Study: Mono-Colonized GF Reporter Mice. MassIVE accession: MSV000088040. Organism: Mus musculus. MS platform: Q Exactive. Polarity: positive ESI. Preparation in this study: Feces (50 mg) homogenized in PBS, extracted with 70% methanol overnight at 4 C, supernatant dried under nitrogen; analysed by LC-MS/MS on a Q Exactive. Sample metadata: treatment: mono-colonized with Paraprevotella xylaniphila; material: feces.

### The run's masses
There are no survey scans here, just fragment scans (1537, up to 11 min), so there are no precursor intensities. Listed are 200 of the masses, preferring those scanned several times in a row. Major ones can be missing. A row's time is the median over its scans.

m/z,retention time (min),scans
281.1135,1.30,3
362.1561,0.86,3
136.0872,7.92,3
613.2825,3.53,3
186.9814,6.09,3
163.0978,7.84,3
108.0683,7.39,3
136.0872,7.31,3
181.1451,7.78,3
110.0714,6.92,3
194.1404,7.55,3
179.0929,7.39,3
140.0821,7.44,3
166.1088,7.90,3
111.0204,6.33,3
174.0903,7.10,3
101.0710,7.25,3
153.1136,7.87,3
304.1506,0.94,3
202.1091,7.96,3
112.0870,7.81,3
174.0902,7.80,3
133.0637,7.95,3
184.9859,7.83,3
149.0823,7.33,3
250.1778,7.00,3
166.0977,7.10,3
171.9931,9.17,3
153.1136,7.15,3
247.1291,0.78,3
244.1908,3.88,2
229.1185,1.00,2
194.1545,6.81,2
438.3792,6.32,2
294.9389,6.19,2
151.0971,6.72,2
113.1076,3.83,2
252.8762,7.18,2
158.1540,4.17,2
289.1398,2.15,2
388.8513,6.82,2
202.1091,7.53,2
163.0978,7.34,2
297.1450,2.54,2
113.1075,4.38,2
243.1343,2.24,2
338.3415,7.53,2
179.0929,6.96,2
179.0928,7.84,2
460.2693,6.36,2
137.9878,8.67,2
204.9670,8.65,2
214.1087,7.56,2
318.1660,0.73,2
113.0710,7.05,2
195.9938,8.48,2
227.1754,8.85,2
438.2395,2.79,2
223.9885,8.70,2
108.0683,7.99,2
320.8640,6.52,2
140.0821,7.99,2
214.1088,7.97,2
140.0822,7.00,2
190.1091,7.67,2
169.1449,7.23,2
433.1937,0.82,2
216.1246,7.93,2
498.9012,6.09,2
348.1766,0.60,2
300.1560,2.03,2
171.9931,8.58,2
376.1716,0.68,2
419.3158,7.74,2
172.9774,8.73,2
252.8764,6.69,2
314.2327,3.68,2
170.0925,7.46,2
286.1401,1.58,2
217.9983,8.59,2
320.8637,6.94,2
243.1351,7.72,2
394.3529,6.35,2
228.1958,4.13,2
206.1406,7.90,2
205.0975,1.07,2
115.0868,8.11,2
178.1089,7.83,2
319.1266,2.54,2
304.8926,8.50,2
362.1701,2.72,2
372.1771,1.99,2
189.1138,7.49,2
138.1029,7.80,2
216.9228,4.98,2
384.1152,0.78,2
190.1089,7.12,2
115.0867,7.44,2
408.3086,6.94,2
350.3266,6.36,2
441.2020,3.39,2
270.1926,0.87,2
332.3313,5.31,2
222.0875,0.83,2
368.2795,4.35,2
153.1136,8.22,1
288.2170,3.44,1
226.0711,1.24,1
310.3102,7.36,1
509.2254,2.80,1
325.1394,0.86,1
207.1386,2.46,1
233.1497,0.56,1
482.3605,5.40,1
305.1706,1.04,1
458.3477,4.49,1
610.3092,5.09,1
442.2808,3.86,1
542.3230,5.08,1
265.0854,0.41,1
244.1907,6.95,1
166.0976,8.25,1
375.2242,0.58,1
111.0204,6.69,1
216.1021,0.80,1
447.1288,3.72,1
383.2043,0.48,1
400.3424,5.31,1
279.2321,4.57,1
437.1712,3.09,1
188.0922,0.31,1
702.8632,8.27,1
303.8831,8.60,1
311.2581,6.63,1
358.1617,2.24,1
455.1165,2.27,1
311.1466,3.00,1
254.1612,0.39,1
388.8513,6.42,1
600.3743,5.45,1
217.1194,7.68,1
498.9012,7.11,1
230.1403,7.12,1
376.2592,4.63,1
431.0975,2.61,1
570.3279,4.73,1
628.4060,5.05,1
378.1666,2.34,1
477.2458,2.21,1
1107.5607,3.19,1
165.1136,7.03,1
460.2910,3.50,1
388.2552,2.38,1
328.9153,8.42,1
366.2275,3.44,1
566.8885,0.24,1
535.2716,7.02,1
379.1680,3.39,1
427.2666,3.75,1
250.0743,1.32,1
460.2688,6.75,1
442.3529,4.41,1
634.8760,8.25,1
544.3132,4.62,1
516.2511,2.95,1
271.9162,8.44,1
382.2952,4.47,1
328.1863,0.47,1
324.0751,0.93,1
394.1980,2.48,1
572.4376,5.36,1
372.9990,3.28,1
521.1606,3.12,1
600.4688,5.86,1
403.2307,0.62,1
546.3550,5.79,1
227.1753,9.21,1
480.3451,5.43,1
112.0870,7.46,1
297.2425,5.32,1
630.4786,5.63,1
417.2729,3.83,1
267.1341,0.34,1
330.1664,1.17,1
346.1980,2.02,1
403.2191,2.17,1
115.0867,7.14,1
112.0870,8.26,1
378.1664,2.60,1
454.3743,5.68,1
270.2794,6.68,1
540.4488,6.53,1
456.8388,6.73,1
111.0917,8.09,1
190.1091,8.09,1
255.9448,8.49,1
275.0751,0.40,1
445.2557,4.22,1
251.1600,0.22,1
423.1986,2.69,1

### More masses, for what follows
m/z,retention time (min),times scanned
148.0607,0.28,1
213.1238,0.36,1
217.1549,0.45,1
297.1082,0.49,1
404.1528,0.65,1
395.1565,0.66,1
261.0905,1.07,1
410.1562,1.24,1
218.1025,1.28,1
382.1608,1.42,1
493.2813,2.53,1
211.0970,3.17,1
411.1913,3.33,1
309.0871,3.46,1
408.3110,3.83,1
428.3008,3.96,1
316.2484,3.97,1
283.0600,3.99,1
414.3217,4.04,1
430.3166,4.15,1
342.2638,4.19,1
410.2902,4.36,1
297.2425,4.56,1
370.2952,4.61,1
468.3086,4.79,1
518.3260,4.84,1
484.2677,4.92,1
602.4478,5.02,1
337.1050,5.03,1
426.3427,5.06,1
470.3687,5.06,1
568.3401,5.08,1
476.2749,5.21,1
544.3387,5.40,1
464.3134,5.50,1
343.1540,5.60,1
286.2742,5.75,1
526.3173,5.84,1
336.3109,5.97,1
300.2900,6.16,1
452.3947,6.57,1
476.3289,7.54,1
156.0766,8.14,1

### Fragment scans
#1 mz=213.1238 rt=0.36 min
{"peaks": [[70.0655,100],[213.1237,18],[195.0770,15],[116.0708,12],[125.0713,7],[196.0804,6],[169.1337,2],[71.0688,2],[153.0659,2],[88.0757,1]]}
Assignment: [M+H]+ of C10H16N2O3; probably Pro-Pro, O=C(O)C1CCCN1C(=O)C1CCCN1 or a near isomer. Confidence 0.72. Class: Carboxylic acids and derivatives.
Peak assignments: 70.0655 C4H8N+; 116.0708 C5H10NO2+ loss of C5H7NO; 125.0713 C6H9N2O+ loss of C4H8O2; 213.1237 C10H17N2O3+ precursor

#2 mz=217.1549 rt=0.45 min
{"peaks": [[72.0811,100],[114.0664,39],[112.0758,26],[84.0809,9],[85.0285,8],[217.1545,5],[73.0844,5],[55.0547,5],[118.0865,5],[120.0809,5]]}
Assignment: Tentatively Valylvaline, CC(C)C(N)C(=O)NC(C(=O)O)C(C)C or a related isomer (C10H20N2O3, [M+H]+). Confidence 0.50. Class: Carboxylic acids and derivatives.
Peak assignments: 55.0547 C4H7+; 72.0811 C4H10N+; 84.0809 C5H10N+; 85.0285 C4H5O2+; 112.0758 C6H10NO+; 118.0865 C5H12NO2+ loss of C5H9NO; 120.0809 C8H10N+; 217.1545 C10H21N2O3+ precursor

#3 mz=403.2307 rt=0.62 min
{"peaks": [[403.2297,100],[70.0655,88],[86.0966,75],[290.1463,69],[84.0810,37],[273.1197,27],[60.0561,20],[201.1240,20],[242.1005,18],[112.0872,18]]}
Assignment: Tentatively Asp-Ile-Arg, CCC(C)C(NC(=O)C(N)CC(=O)O)C(=O)NC(CCCN=C(N)N)C(=O)O or a related isomer (C16H30N6O6, [M+H]+). Confidence 0.51.
Peak assignments: 70.0655 C4H8N+; 84.0810 C5H10N+; 86.0966 C5H12N+; 112.0872 C5H10N3+; 201.1240 C9H17N2O3+; 242.1005 C9H14N4O4+•; 273.1197 C10H17N4O5+; 290.1463 C10H20N5O5+; 403.2297 C16H31N6O6+ precursor

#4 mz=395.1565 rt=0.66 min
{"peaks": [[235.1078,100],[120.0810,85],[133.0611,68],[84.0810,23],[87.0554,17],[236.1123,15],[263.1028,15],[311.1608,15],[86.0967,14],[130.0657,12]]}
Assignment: Tentatively Asp-Phe-Asn, NC(=O)CC(NC(=O)C(Cc1ccccc1)NC(=O)C(N)CC(=O)O)C(=O)O or a related isomer (C17H22N4O7, [M+H]+). Confidence 0.52. Class: Polypeptides.
Peak assignments: 84.0810 C5H10N+; 86.0967 C5H12N+; 87.0554 C3H7N2O+; 120.0810 C8H10N+; 130.0657 C9H8N+; 133.0611 C4H9N2O3+; 235.1078 C12H15N2O3+; 263.1028 C13H15N2O4+; 311.1608 C15H23N2O5+ loss of C2N2O2

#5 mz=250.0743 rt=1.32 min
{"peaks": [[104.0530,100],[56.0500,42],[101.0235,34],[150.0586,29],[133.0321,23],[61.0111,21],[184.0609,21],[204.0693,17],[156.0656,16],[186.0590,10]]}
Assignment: Likely N-succinyl methionine, CSCCC(NC(=O)CCC(=O)O)C(=O)O (C9H15NO5S, [M+H]+). Confidence 0.76. Class: Carboxylic acids and derivatives.
Candidates for C9H15NO5S [M+H]+, with the chance of each: N-succinyl methionine, CSCCC(NC(=O)CCC(=O)O)C(=O)O (0.76); other (0.24)
Peak assignments: 56.0500 C3H6N+; 61.0111 C2H5S+; 101.0235 C4H5O3+ (*C(=O)CCC(=O)O); 104.0530 C4H10NS+; 133.0321 C5H9O2S+ (*C(CCSC)C(=O)O); 150.0586 C5H12NO2S+ (*NC(CCSC)C(=O)O); 156.0656 C7H10NO3+ loss of C2H6O2S; 184.0609 C8H10NO4+; 186.0590 C8H12NO2S+ loss of CH2O2 + H2O; 204.0693 C8H14NO3S+ loss of CH2O2

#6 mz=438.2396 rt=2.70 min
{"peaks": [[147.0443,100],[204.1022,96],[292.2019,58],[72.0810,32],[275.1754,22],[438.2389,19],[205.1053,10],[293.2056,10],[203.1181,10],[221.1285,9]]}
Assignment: Formula C25H31N3O4, ion [M+H]+. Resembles Dicoumaroyl Spermidine (O=C(C=Cc1ccc(O)cc1)NCCCCNCCCNC(=O)C=Cc1ccc(O)cc1) but not peak for peak; possibly an isomer.
Peak assignments: 72.0810 C4H10N+; 147.0443 C9H7O2+; 203.1181 C12H15N2O+; 204.1022 C12H14NO2+; 221.1285 C12H17N2O2+; 275.1754 C16H23N2O2+; 292.2019 C16H26N3O2+; 438.2389 C25H32N3O4+ precursor

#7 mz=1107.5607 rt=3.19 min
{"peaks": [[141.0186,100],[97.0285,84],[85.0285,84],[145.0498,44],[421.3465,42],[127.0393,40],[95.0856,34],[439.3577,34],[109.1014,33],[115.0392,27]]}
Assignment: Tentatively CC1(C)CC2C3=CCC4C5(C)CCC(OC6OC(C(=O)O)C(O)C(O)C6OC6OC(CO)C(O)C(O)C6OC6OC(CO)C(O)C(O)C6O)C(C)(CO)C5CCC4(C)C3(C)CCC2(C)C(OC2OCC(O)C(O)C2O)C1O or a related isomer (C53H86O24, [M+H]+). Confidence 0.53.
Peak assignments: 85.0285 C4H5O2+; 95.0856 C7H11+; 97.0285 C5H5O2+; 109.1014 C8H13+; 115.0392 C5H7O3+; 127.0393 C6H7O3+; 141.0186 C6H5O4+; 145.0498 C6H9O4+; 421.3465 C30H45O+; 439.3577 C30H47O2+

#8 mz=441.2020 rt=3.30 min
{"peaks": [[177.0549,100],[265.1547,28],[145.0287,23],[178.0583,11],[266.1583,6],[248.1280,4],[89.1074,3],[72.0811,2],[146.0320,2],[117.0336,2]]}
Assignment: Putatively Diferuloyl putrescine (C24H28N2O6, [M+H]+): COc1cc(C=CC(=O)NCCCCNC(=O)C=Cc2ccc(O)c(OC)c2)ccc1O No standard was run, so an isomer is possible. (Phenols).
Peak assignments: 117.0336 C8H5O+; 145.0287 C9H5O2+; 177.0549 C10H9O3+ feruloyl acylium; 248.1280 C14H18NO3+ (*CCCCNC(=O)C=Cc1ccc(O)c(OC)c1); 265.1547 C14H21N2O3+ (*NCCCCNC(=O)C=Cc1ccc(O)c(OC)c1)

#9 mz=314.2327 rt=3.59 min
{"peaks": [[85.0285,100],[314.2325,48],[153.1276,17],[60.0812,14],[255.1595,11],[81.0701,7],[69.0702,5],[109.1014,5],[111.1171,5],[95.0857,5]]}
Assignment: Level 3: CAR 10:1 | C17H31NO4 | [M+H]+. The chain is known only by its carbons and double bonds.
Peak assignments: 60.0812 C3H10N+; 69.0702 C5H9+; 81.0701 C6H9+; 85.0285 C4H5O2+; 95.0857 C7H11+; 109.1014 C8H13+; 111.1171 C8H15+; 153.1276 C10H17O+; 255.1595 C14H23O4+ loss of C3H9N; 314.2325 C17H32NO4+ precursor

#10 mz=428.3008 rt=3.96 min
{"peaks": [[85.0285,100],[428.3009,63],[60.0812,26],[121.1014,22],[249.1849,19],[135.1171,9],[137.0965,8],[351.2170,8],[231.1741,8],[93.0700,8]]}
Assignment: [M+H]+ of CAR 16:2;O2, C23H41NO6 (rule-based lipid annotation).
Peak assignments: 60.0812 C3H10N+; 85.0285 C4H5O2+; 93.0700 C7H9+; 121.1014 C9H13+; 135.1171 C10H15+; 137.0965 C9H13O+; 231.1741 C16H23O+; 249.1849 C16H25O2+; 351.2170 C20H31O5+; 428.3009 C23H42NO6+ precursor

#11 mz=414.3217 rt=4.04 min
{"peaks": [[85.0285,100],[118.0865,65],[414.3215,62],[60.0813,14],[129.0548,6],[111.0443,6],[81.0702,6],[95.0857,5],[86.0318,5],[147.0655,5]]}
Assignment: CAR 16:1;O, C23H43NO5, [M+H]+; acylcarnitine by its class-specific fragments. The places of the oxygens and of any double bond are not determined.
Peak assignments: 60.0813 C3H10N+; 81.0702 C6H9+; 85.0285 C4H5O2+; 95.0857 C7H11+; 111.0443 C6H7O2+; 118.0865 C5H12NO2+; 129.0548 C6H9O3+; 147.0655 C6H11O4+; 414.3215 C23H44NO5+ precursor

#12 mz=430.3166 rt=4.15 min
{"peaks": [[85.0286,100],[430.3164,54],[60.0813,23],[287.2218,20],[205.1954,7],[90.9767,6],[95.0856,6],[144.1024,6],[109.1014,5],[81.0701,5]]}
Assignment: [M+H]+ of CAR 16:1;O2, C23H43NO6 (rule-based lipid annotation).
Peak assignments: 60.0813 C3H10N+; 81.0701 C6H9+; 85.0286 C4H5O2+; 95.0856 C7H11+; 109.1014 C8H13+; 144.1024 C7H14NO2+; 205.1954 C15H25+; 287.2218 C16H31O4+; 430.3164 C23H44NO6+ precursor

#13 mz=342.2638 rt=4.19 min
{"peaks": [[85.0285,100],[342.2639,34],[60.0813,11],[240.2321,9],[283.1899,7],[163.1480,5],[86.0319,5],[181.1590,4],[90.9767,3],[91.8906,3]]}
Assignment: Level 3: CAR 12:1 | C19H35NO4 | [M+H]+. The chain is known only by its carbons and double bonds.
Peak assignments: 60.0813 C3H10N+; 85.0285 C4H5O2+; 163.1480 C12H19+; 181.1590 C12H21O+; 240.2321 C15H30NO+; 283.1899 C16H27O4+ loss of C3H9N; 342.2639 C19H36NO4+ precursor

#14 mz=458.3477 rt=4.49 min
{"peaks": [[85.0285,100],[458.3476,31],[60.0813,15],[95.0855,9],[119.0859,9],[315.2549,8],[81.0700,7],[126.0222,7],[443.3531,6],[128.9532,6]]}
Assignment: CAR 18:1;O2, C25H47NO6, [M+H]+; acylcarnitine by its class-specific fragments. Only the carbons, unsaturation and extra oxygens of the chain are known.
Peak assignments: 60.0813 C3H10N+; 81.0700 C6H9+; 85.0285 C4H5O2+; 95.0855 C7H11+; 119.0859 C9H11+; 458.3476 C25H48NO6+ precursor

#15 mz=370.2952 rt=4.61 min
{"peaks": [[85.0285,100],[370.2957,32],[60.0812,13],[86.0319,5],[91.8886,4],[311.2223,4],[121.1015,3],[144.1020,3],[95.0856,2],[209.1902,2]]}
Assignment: CAR 14:1, C21H39NO4, [M+H]+; acylcarnitine by its class-specific fragments.
Peak assignments: 60.0812 C3H10N+; 85.0285 C4H5O2+; 370.2957 C21H40NO4+ precursor

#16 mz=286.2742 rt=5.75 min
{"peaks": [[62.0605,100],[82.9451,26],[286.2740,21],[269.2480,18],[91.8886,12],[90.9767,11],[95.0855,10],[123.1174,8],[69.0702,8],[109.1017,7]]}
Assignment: NAE 15:0, C17H35NO2, [M+H]+; N-acylethanolamine by its class-specific fragments. The spectrum gives chain length, not branching or attachment site.
Peak assignments: 62.0605 C2H8NO+; 69.0702 C5H9+; 95.0855 C7H11+; 109.1017 C8H13+; 123.1174 C9H15+; 269.2480 C17H33O2+ loss of NH3; 286.2740 C17H36NO2+ precursor

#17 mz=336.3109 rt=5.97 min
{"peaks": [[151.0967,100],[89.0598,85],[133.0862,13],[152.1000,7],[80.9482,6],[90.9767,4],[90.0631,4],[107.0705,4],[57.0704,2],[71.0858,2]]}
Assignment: [M+NH4]+ of C18H38O4; probably Triethylene Glycol Monododecyl Ether, CCCCCCCCCCCCOCCOCCOCCO or a near isomer. Confidence 0.78. Class: Organooxygen compounds.
Peak assignments: 151.0967 C6H15O4+

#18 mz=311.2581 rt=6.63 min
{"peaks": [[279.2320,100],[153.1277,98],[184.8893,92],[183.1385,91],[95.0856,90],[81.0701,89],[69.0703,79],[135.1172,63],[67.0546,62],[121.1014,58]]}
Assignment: A weak lead: FA 18:2;O methyl ester, C19H34O3, [M+H]+. Confidence 0.79.
Peak assignments: 67.0546 C5H7+; 69.0703 C5H9+; 81.0701 C6H9+; 95.0856 C7H11+; 121.1014 C9H13+; 135.1172 C10H15+; 153.1277 C10H17O+; 183.1385 C11H19O2+; 279.2320 C18H31O2+ loss of CH4O

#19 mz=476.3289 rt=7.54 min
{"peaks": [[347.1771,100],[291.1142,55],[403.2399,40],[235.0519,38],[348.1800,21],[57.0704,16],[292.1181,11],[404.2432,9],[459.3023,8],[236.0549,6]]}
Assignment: [M+NH4]+ of C28H43O3P; best candidate, uncertain: bis(2,4-ditert-butylphenyl) hydrogen phosphite, CC(C)(C)c1ccc(OP(O)Oc2ccc(C(C)(C)C)cc2C(C)(C)C)c(C(C)(C)C)c1. Confidence 0.58. Class: Benzene and substituted derivatives.
Candidates for C28H43O3P [M+NH4]+, with the chance of each: bis(2,4-ditert-butylphenyl) hydrogen phosphite, CC(C)(C)c1ccc(OP(O)Oc2ccc(C(C)(C)C)cc2C(C)(C)C)c(C(C)(C)C)c1 (0.58); other (0.42)
Peak assignments: 57.0704 C4H9+; 235.0519 C12H12O3P+; 291.1142 C16H20O3P+; 347.1771 C20H28O3P+; 403.2399 C24H36O3P+ loss of C4H11N; 459.3023 C28H44O3P+ loss of NH3

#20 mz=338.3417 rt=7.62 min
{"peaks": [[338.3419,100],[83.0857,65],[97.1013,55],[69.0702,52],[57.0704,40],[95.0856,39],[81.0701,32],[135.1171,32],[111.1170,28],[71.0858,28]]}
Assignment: [M+H]+ of FA 22:1 amide, C22H43NO; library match, given at the level the spectrum supports.
Peak assignments: 57.0704 C4H9+; 69.0702 C5H9+; 71.0858 C5H11+; 81.0701 C6H9+; 83.0857 C6H11+; 95.0856 C7H11+; 97.1013 C7H13+; 111.1170 C8H15+; 135.1171 C10H15+; 338.3419 C22H44NO+ precursor

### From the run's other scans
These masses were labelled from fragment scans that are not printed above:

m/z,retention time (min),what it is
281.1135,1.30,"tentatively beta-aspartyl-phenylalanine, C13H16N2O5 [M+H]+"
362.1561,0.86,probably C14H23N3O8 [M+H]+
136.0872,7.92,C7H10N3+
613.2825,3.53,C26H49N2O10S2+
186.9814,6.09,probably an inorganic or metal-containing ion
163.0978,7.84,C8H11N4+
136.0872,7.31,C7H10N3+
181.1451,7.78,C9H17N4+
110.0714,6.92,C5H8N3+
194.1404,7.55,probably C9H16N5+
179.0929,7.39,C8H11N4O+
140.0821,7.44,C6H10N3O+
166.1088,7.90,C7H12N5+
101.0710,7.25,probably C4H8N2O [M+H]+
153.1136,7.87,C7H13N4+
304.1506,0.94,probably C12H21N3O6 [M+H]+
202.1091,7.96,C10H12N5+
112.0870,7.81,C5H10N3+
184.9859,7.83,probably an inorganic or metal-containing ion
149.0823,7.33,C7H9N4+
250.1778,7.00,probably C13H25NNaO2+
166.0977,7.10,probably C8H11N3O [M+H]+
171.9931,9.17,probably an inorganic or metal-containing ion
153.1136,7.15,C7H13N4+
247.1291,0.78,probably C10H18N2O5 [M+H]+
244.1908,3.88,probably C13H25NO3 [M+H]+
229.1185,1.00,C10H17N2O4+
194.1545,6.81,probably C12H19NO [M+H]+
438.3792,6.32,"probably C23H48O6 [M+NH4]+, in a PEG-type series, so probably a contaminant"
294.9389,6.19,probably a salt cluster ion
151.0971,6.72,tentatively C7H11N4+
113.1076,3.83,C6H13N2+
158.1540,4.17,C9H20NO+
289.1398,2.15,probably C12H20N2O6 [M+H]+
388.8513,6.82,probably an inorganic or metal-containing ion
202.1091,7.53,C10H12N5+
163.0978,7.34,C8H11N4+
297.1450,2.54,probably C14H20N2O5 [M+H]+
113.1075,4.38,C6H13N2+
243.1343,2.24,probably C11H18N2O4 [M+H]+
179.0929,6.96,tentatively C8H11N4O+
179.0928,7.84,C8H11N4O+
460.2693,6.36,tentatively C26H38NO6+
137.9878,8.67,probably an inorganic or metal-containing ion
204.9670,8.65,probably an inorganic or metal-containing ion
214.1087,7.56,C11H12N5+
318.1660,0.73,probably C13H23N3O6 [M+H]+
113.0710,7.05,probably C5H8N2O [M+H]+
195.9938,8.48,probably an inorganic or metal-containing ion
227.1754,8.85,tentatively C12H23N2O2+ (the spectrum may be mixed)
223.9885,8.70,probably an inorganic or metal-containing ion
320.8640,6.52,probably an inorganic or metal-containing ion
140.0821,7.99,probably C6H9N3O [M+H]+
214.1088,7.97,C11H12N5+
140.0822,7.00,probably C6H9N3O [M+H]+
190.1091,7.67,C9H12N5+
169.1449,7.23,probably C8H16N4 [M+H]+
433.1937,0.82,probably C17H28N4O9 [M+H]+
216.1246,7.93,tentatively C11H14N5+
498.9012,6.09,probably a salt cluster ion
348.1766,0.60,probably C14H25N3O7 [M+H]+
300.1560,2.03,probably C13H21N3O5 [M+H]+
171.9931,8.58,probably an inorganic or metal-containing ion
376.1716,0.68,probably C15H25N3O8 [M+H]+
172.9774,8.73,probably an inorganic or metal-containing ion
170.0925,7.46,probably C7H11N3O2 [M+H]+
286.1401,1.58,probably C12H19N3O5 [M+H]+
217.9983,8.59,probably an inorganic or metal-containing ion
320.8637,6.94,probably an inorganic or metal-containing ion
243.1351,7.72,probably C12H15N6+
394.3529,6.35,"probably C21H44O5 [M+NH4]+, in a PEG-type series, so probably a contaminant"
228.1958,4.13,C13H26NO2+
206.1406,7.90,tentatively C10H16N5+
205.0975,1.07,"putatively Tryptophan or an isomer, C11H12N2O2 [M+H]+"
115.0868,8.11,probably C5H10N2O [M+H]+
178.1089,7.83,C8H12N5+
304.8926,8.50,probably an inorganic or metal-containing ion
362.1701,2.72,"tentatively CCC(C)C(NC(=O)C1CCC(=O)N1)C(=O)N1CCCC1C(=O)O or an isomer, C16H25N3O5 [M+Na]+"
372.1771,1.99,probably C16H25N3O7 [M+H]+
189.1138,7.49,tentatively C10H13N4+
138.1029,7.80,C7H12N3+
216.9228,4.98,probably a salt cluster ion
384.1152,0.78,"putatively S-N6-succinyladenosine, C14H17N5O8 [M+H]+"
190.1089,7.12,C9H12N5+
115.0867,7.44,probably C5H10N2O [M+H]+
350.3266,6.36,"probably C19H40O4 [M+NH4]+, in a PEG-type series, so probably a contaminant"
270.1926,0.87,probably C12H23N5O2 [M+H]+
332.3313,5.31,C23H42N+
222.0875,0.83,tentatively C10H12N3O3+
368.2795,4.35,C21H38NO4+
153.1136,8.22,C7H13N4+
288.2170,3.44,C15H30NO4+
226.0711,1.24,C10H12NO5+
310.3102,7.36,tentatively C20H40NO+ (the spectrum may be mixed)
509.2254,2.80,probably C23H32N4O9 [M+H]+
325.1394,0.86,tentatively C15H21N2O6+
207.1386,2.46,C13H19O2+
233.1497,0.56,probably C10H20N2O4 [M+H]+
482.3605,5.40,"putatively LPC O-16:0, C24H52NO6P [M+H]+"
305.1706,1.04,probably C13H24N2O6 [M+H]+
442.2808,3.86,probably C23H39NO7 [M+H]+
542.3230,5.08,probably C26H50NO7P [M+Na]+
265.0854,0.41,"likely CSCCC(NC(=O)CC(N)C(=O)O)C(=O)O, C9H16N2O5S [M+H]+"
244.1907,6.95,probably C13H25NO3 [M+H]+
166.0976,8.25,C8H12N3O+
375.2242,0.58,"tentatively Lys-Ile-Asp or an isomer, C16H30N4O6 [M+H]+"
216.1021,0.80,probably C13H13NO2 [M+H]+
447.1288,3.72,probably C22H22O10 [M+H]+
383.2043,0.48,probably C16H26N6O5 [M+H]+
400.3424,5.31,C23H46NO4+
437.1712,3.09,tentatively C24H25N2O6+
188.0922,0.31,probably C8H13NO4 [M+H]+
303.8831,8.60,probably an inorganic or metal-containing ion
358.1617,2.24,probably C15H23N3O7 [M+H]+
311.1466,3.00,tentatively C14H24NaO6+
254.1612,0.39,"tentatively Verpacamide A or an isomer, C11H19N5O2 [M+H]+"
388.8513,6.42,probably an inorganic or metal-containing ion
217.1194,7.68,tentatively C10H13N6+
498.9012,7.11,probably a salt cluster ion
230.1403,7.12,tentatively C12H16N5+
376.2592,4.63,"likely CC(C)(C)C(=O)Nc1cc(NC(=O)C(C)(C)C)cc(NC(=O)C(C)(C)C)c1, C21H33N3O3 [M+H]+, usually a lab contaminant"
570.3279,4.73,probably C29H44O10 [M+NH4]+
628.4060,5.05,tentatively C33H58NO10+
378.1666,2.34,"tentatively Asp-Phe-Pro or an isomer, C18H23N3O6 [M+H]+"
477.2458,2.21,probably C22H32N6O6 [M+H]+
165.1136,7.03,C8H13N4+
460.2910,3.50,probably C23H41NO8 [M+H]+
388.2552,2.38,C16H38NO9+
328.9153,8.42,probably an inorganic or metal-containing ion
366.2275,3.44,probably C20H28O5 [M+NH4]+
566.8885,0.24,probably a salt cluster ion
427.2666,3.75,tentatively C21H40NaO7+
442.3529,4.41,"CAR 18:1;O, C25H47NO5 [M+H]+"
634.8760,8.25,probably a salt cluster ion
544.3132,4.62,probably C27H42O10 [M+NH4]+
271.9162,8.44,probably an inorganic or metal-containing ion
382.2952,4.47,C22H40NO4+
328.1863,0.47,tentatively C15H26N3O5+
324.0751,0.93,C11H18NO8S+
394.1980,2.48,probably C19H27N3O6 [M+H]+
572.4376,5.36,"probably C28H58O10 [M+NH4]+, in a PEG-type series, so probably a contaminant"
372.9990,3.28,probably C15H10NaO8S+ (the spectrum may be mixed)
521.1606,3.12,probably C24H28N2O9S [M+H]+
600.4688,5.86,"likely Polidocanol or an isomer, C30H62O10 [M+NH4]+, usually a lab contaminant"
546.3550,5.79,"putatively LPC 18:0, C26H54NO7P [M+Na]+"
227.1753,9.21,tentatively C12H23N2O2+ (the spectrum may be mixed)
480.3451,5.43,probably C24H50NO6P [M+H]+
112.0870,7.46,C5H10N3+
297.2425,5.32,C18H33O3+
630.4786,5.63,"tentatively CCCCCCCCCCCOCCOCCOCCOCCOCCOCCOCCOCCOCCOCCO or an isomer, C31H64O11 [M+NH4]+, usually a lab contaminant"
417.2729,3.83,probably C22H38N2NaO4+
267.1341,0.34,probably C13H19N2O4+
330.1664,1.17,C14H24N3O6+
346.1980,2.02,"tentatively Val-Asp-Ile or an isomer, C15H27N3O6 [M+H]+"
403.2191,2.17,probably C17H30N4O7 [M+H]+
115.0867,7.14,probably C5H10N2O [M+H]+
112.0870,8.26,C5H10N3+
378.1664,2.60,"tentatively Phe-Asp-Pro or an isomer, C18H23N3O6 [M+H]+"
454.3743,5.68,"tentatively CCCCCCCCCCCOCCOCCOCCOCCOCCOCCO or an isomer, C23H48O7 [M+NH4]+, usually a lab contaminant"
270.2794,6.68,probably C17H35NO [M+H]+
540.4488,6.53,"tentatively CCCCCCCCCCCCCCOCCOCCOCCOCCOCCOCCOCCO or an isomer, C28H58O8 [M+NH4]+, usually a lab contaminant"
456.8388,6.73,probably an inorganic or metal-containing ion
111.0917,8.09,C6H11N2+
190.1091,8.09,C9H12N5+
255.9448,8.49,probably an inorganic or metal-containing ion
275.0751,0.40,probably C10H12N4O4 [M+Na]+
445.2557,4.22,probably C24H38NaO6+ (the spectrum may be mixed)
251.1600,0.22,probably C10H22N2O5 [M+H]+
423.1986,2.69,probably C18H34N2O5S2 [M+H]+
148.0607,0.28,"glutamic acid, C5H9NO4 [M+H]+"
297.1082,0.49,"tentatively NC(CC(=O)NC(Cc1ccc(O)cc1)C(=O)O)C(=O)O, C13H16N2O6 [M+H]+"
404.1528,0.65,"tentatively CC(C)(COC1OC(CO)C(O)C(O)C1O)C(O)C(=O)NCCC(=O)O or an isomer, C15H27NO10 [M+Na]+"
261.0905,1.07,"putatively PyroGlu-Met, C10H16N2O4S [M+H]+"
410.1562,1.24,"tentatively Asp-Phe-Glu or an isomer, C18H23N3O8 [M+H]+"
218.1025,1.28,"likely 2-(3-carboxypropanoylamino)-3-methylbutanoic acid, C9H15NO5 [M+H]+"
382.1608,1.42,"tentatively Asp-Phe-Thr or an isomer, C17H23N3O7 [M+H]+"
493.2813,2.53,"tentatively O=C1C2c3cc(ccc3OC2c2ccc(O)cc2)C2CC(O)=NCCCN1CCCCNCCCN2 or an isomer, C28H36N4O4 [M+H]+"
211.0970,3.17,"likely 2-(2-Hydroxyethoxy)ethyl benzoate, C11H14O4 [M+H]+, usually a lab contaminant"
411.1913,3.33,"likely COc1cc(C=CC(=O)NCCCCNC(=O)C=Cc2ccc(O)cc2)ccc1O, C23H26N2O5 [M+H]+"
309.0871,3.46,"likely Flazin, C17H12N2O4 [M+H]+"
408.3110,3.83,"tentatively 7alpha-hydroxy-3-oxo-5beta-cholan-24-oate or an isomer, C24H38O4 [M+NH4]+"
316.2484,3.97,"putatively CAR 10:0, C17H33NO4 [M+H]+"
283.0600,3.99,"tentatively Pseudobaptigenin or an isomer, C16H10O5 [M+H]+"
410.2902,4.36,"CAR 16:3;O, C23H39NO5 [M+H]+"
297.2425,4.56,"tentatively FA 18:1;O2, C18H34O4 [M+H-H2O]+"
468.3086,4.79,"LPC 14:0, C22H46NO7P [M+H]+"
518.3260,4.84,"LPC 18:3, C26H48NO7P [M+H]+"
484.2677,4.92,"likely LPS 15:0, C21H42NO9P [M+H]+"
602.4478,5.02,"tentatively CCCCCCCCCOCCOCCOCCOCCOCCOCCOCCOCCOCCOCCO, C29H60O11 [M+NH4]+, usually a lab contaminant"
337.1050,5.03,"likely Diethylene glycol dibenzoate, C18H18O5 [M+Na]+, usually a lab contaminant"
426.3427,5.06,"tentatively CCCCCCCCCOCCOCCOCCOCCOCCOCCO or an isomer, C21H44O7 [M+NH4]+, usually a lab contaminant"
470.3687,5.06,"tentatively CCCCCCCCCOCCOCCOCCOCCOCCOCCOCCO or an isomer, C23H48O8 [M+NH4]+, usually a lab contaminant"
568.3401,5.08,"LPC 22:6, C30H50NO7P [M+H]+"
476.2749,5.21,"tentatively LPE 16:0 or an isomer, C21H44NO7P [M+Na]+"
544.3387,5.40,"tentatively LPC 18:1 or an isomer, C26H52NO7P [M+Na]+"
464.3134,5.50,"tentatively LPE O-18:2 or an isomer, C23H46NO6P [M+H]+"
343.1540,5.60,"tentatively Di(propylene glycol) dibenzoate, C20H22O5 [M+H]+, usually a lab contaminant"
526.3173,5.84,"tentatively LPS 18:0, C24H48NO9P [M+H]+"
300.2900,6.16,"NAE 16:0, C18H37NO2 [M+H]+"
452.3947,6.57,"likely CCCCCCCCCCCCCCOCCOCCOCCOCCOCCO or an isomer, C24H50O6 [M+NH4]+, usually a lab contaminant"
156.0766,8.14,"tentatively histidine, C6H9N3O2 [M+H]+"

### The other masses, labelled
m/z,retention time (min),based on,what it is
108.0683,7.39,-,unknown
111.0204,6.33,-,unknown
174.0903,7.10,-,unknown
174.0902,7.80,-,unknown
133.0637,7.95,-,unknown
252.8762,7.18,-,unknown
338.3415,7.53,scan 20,"putatively FA 22:1 amide, C22H43NO [M+H]+, usually a lab contaminant"
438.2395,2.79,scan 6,"tentatively Dicoumaroyl Spermidine or an isomer, C25H31N3O4 [M+H]+"
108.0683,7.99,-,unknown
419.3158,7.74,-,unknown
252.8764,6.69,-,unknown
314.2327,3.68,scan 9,"CAR 10:1, C17H31NO4 [M+H]+"
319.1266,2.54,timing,probably [M+Na]+ of the molecule that gives 297.1450 (C14H20N2O5)
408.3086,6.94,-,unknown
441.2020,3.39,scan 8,"putatively Diferuloyl putrescine, C24H28N2O6 [M+H]+"
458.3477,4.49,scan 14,"CAR 18:1;O2, C25H47NO6 [M+H]+"
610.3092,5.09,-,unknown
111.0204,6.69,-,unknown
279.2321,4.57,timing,probably [M+H-2H2O]+ of the molecule that gives 297.2425 (tentatively FA 18:1;O2)
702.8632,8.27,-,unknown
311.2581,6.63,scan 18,"tentatively FA 18:2;O methyl ester, C19H34O3 [M+H]+"
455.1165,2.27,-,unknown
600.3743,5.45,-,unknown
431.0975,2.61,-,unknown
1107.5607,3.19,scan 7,"tentatively CC1(C)CC2C3=CCC4C5(C)CCC(OC6OC(C(=O)O)C(O)C(O)C6OC6OC(CO)C(O)C(O)C6OC6OC(CO)C(O)C(O)C6O)C(C)(CO)C5CCC4(C)C3(C)CCC2(C)C(OC2OCC(O)C(O)C2O)C1O or an isomer, C53H86O24 [M+H]+"
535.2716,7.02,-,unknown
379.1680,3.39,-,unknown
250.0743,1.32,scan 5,"likely N-succinyl methionine, C9H15NO5S [M+H]+"
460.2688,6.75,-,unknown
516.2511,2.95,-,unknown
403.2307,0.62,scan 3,"tentatively Asp-Ile-Arg or an isomer, C16H30N6O6 [M+H]+"
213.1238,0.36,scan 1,"likely Pro-Pro or an isomer, C10H16N2O3 [M+H]+"
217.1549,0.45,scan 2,"tentatively Valylvaline or an isomer, C10H20N2O3 [M+H]+"
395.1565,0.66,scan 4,"tentatively Asp-Phe-Asn or an isomer, C17H22N4O7 [M+H]+"
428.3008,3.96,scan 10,"CAR 16:2;O2, C23H41NO6 [M+H]+"
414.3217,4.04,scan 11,"CAR 16:1;O, C23H43NO5 [M+H]+"
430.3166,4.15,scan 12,"CAR 16:1;O2, C23H43NO6 [M+H]+"
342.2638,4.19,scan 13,"CAR 12:1, C19H35NO4 [M+H]+"
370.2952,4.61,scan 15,"CAR 14:1, C21H39NO4 [M+H]+"
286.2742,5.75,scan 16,"NAE 15:0, C17H35NO2 [M+H]+"
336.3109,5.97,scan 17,"likely Triethylene Glycol Monododecyl Ether or an isomer, C18H38O4 [M+NH4]+, usually a lab contaminant"
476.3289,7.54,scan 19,"tentatively bis(2,4-ditert-butylphenyl) hydrogen phosphite, C28H43O3P [M+NH4]+, usually a lab contaminant"

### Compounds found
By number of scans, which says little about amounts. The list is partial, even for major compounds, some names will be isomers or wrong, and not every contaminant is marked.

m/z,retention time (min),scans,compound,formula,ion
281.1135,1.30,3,tentatively beta-aspartyl-phenylalanine,C13H16N2O5,[M+H]+
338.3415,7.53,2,"putatively FA 22:1 amide, usually a lab contaminant",C22H43NO,[M+H]+
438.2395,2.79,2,tentatively Dicoumaroyl Spermidine or an isomer,C25H31N3O4,[M+H]+
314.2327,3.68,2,CAR 10:1,C17H31NO4,[M+H]+
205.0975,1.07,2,putatively Tryptophan or an isomer,C11H12N2O2,[M+H]+
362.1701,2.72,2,tentatively CCC(C)C(NC(=O)C1CCC(=O)N1)C(=O)N1CCCC1C(=O)O or an isomer,C16H25N3O5,[M+Na]+
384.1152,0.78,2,putatively S-N6-succinyladenosine,C14H17N5O8,[M+H]+
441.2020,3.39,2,putatively Diferuloyl putrescine,C24H28N2O6,[M+H]+
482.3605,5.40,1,putatively LPC O-16:0,C24H52NO6P,[M+H]+
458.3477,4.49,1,CAR 18:1;O2,C25H47NO6,[M+H]+
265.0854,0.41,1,likely CSCCC(NC(=O)CC(N)C(=O)O)C(=O)O,C9H16N2O5S,[M+H]+
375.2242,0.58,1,tentatively Lys-Ile-Asp or an isomer,C16H30N4O6,[M+H]+
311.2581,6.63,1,tentatively FA 18:2;O methyl ester,C19H34O3,[M+H]+
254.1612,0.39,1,tentatively Verpacamide A or an isomer,C11H19N5O2,[M+H]+
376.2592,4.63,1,"likely CC(C)(C)C(=O)Nc1cc(NC(=O)C(C)(C)C)cc(NC(=O)C(C)(C)C)c1, usually a lab contaminant",C21H33N3O3,[M+H]+
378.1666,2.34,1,tentatively Asp-Phe-Pro or an isomer,C18H23N3O6,[M+H]+
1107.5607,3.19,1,tentatively CC1(C)CC2C3=CCC4C5(C)CCC(OC6OC(C(=O)O)C(O)C(O)C6OC6OC(CO)C(O)C(O)C6OC6OC(CO)C(O)C(O)C6O)C(C)(CO)C5CCC4(C)C3(C)CCC2(C)C(OC2OCC(O)C(O)C2O)C1O or an isomer,C53H86O24,[M+H]+
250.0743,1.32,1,likely N-succinyl methionine,C9H15NO5S,[M+H]+
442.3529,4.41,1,CAR 18:1;O,C25H47NO5,[M+H]+
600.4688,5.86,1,"likely Polidocanol or an isomer, usually a lab contaminant",C30H62O10,[M+NH4]+
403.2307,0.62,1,tentatively Asp-Ile-Arg or an isomer,C16H30N6O6,[M+H]+
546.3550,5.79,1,putatively LPC 18:0,C26H54NO7P,[M+Na]+
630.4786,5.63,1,"tentatively CCCCCCCCCCCOCCOCCOCCOCCOCCOCCOCCOCCOCCOCCO or an isomer, usually a lab contaminant",C31H64O11,[M+NH4]+
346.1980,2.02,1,tentatively Val-Asp-Ile or an isomer,C15H27N3O6,[M+H]+
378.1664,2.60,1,tentatively Phe-Asp-Pro or an isomer,C18H23N3O6,[M+H]+
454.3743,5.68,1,"tentatively CCCCCCCCCCCOCCOCCOCCOCCOCCOCCO or an isomer, usually a lab contaminant",C23H48O7,[M+NH4]+
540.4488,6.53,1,"tentatively CCCCCCCCCCCCCCOCCOCCOCCOCCOCCOCCOCCO or an isomer, usually a lab contaminant",C28H58O8,[M+NH4]+
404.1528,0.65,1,tentatively CC(C)(COC1OC(CO)C(O)C(O)C1O)C(O)C(=O)NCCC(=O)O or an isomer,C15H27NO10,[M+Na]+
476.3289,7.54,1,"tentatively bis(2,4-ditert-butylphenyl) hydrogen phosphite, usually a lab contaminant",C28H43O3P,[M+NH4]+
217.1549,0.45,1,tentatively Valylvaline or an isomer,C10H20N2O3,[M+H]+
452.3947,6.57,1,"likely CCCCCCCCCCCCCCOCCOCCOCCOCCOCCO or an isomer, usually a lab contaminant",C24H50O6,[M+NH4]+
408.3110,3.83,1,tentatively 7alpha-hydroxy-3-oxo-5beta-cholan-24-oate or an isomer,C24H38O4,[M+NH4]+
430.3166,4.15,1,CAR 16:1;O2,C23H43NO6,[M+H]+
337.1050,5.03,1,"likely Diethylene glycol dibenzoate, usually a lab contaminant",C18H18O5,[M+Na]+
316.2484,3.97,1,putatively CAR 10:0,C17H33NO4,[M+H]+
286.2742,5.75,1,NAE 15:0,C17H35NO2,[M+H]+
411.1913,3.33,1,likely COc1cc(C=CC(=O)NCCCCNC(=O)C=Cc2ccc(O)cc2)ccc1O,C23H26N2O5,[M+H]+
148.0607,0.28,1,glutamic acid,C5H9NO4,[M+H]+
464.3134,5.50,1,tentatively LPE O-18:2 or an isomer,C23H46NO6P,[M+H]+
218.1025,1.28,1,likely 2-(3-carboxypropanoylamino)-3-methylbutanoic acid,C9H15NO5,[M+H]+
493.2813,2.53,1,tentatively O=C1C2c3cc(ccc3OC2c2ccc(O)cc2)C2CC(O)=NCCCN1CCCCNCCCN2 or an isomer,C28H36N4O4,[M+H]+
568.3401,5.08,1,LPC 22:6,C30H50NO7P,[M+H]+
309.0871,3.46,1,likely Flazin,C17H12N2O4,[M+H]+
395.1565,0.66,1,tentatively Asp-Phe-Asn or an isomer,C17H22N4O7,[M+H]+
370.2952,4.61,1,CAR 14:1,C21H39NO4,[M+H]+
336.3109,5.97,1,"likely Triethylene Glycol Monododecyl Ether or an isomer, usually a lab contaminant",C18H38O4,[M+NH4]+
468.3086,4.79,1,LPC 14:0,C22H46NO7P,[M+H]+
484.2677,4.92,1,likely LPS 15:0,C21H42NO9P,[M+H]+
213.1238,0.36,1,likely Pro-Pro or an isomer,C10H16N2O3,[M+H]+
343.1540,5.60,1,"tentatively Di(propylene glycol) dibenzoate, usually a lab contaminant",C20H22O5,[M+H]+
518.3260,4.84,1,LPC 18:3,C26H48NO7P,[M+H]+
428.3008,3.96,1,CAR 16:2;O2,C23H41NO6,[M+H]+
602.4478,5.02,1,"tentatively CCCCCCCCCOCCOCCOCCOCCOCCOCCOCCOCCOCCOCCO, usually a lab contaminant",C29H60O11,[M+NH4]+
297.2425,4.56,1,tentatively FA 18:1;O2,C18H34O4,[M+H-H2O]+
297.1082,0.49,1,tentatively NC(CC(=O)NC(Cc1ccc(O)cc1)C(=O)O)C(=O)O,C13H16N2O6,[M+H]+
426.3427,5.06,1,"tentatively CCCCCCCCCOCCOCCOCCOCCOCCOCCO or an isomer, usually a lab contaminant",C21H44O7,[M+NH4]+
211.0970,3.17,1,"likely 2-(2-Hydroxyethoxy)ethyl benzoate, usually a lab contaminant",C11H14O4,[M+H]+
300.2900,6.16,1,NAE 16:0,C18H37NO2,[M+H]+
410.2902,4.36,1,CAR 16:3;O,C23H39NO5,[M+H]+
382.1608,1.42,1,tentatively Asp-Phe-Thr or an isomer,C17H23N3O7,[M+H]+
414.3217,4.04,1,CAR 16:1;O,C23H43NO5,[M+H]+
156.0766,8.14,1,tentatively histidine,C6H9N3O2,[M+H]+
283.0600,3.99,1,tentatively Pseudobaptigenin or an isomer,C16H10O5,[M+H]+
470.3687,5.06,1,"tentatively CCCCCCCCCOCCOCCOCCOCCOCCOCCOCCO or an isomer, usually a lab contaminant",C23H48O8,[M+NH4]+
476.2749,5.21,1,tentatively LPE 16:0 or an isomer,C21H44NO7P,[M+Na]+
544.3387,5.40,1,tentatively LPC 18:1 or an isomer,C26H52NO7P,[M+Na]+
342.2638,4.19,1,CAR 12:1,C19H35NO4,[M+H]+
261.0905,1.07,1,putatively PyroGlu-Met,C10H16N2O4S,[M+H]+
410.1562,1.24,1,tentatively Asp-Phe-Glu or an isomer,C18H23N3O8,[M+H]+
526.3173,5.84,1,tentatively LPS 18:0,C24H48NO9P,[M+H]+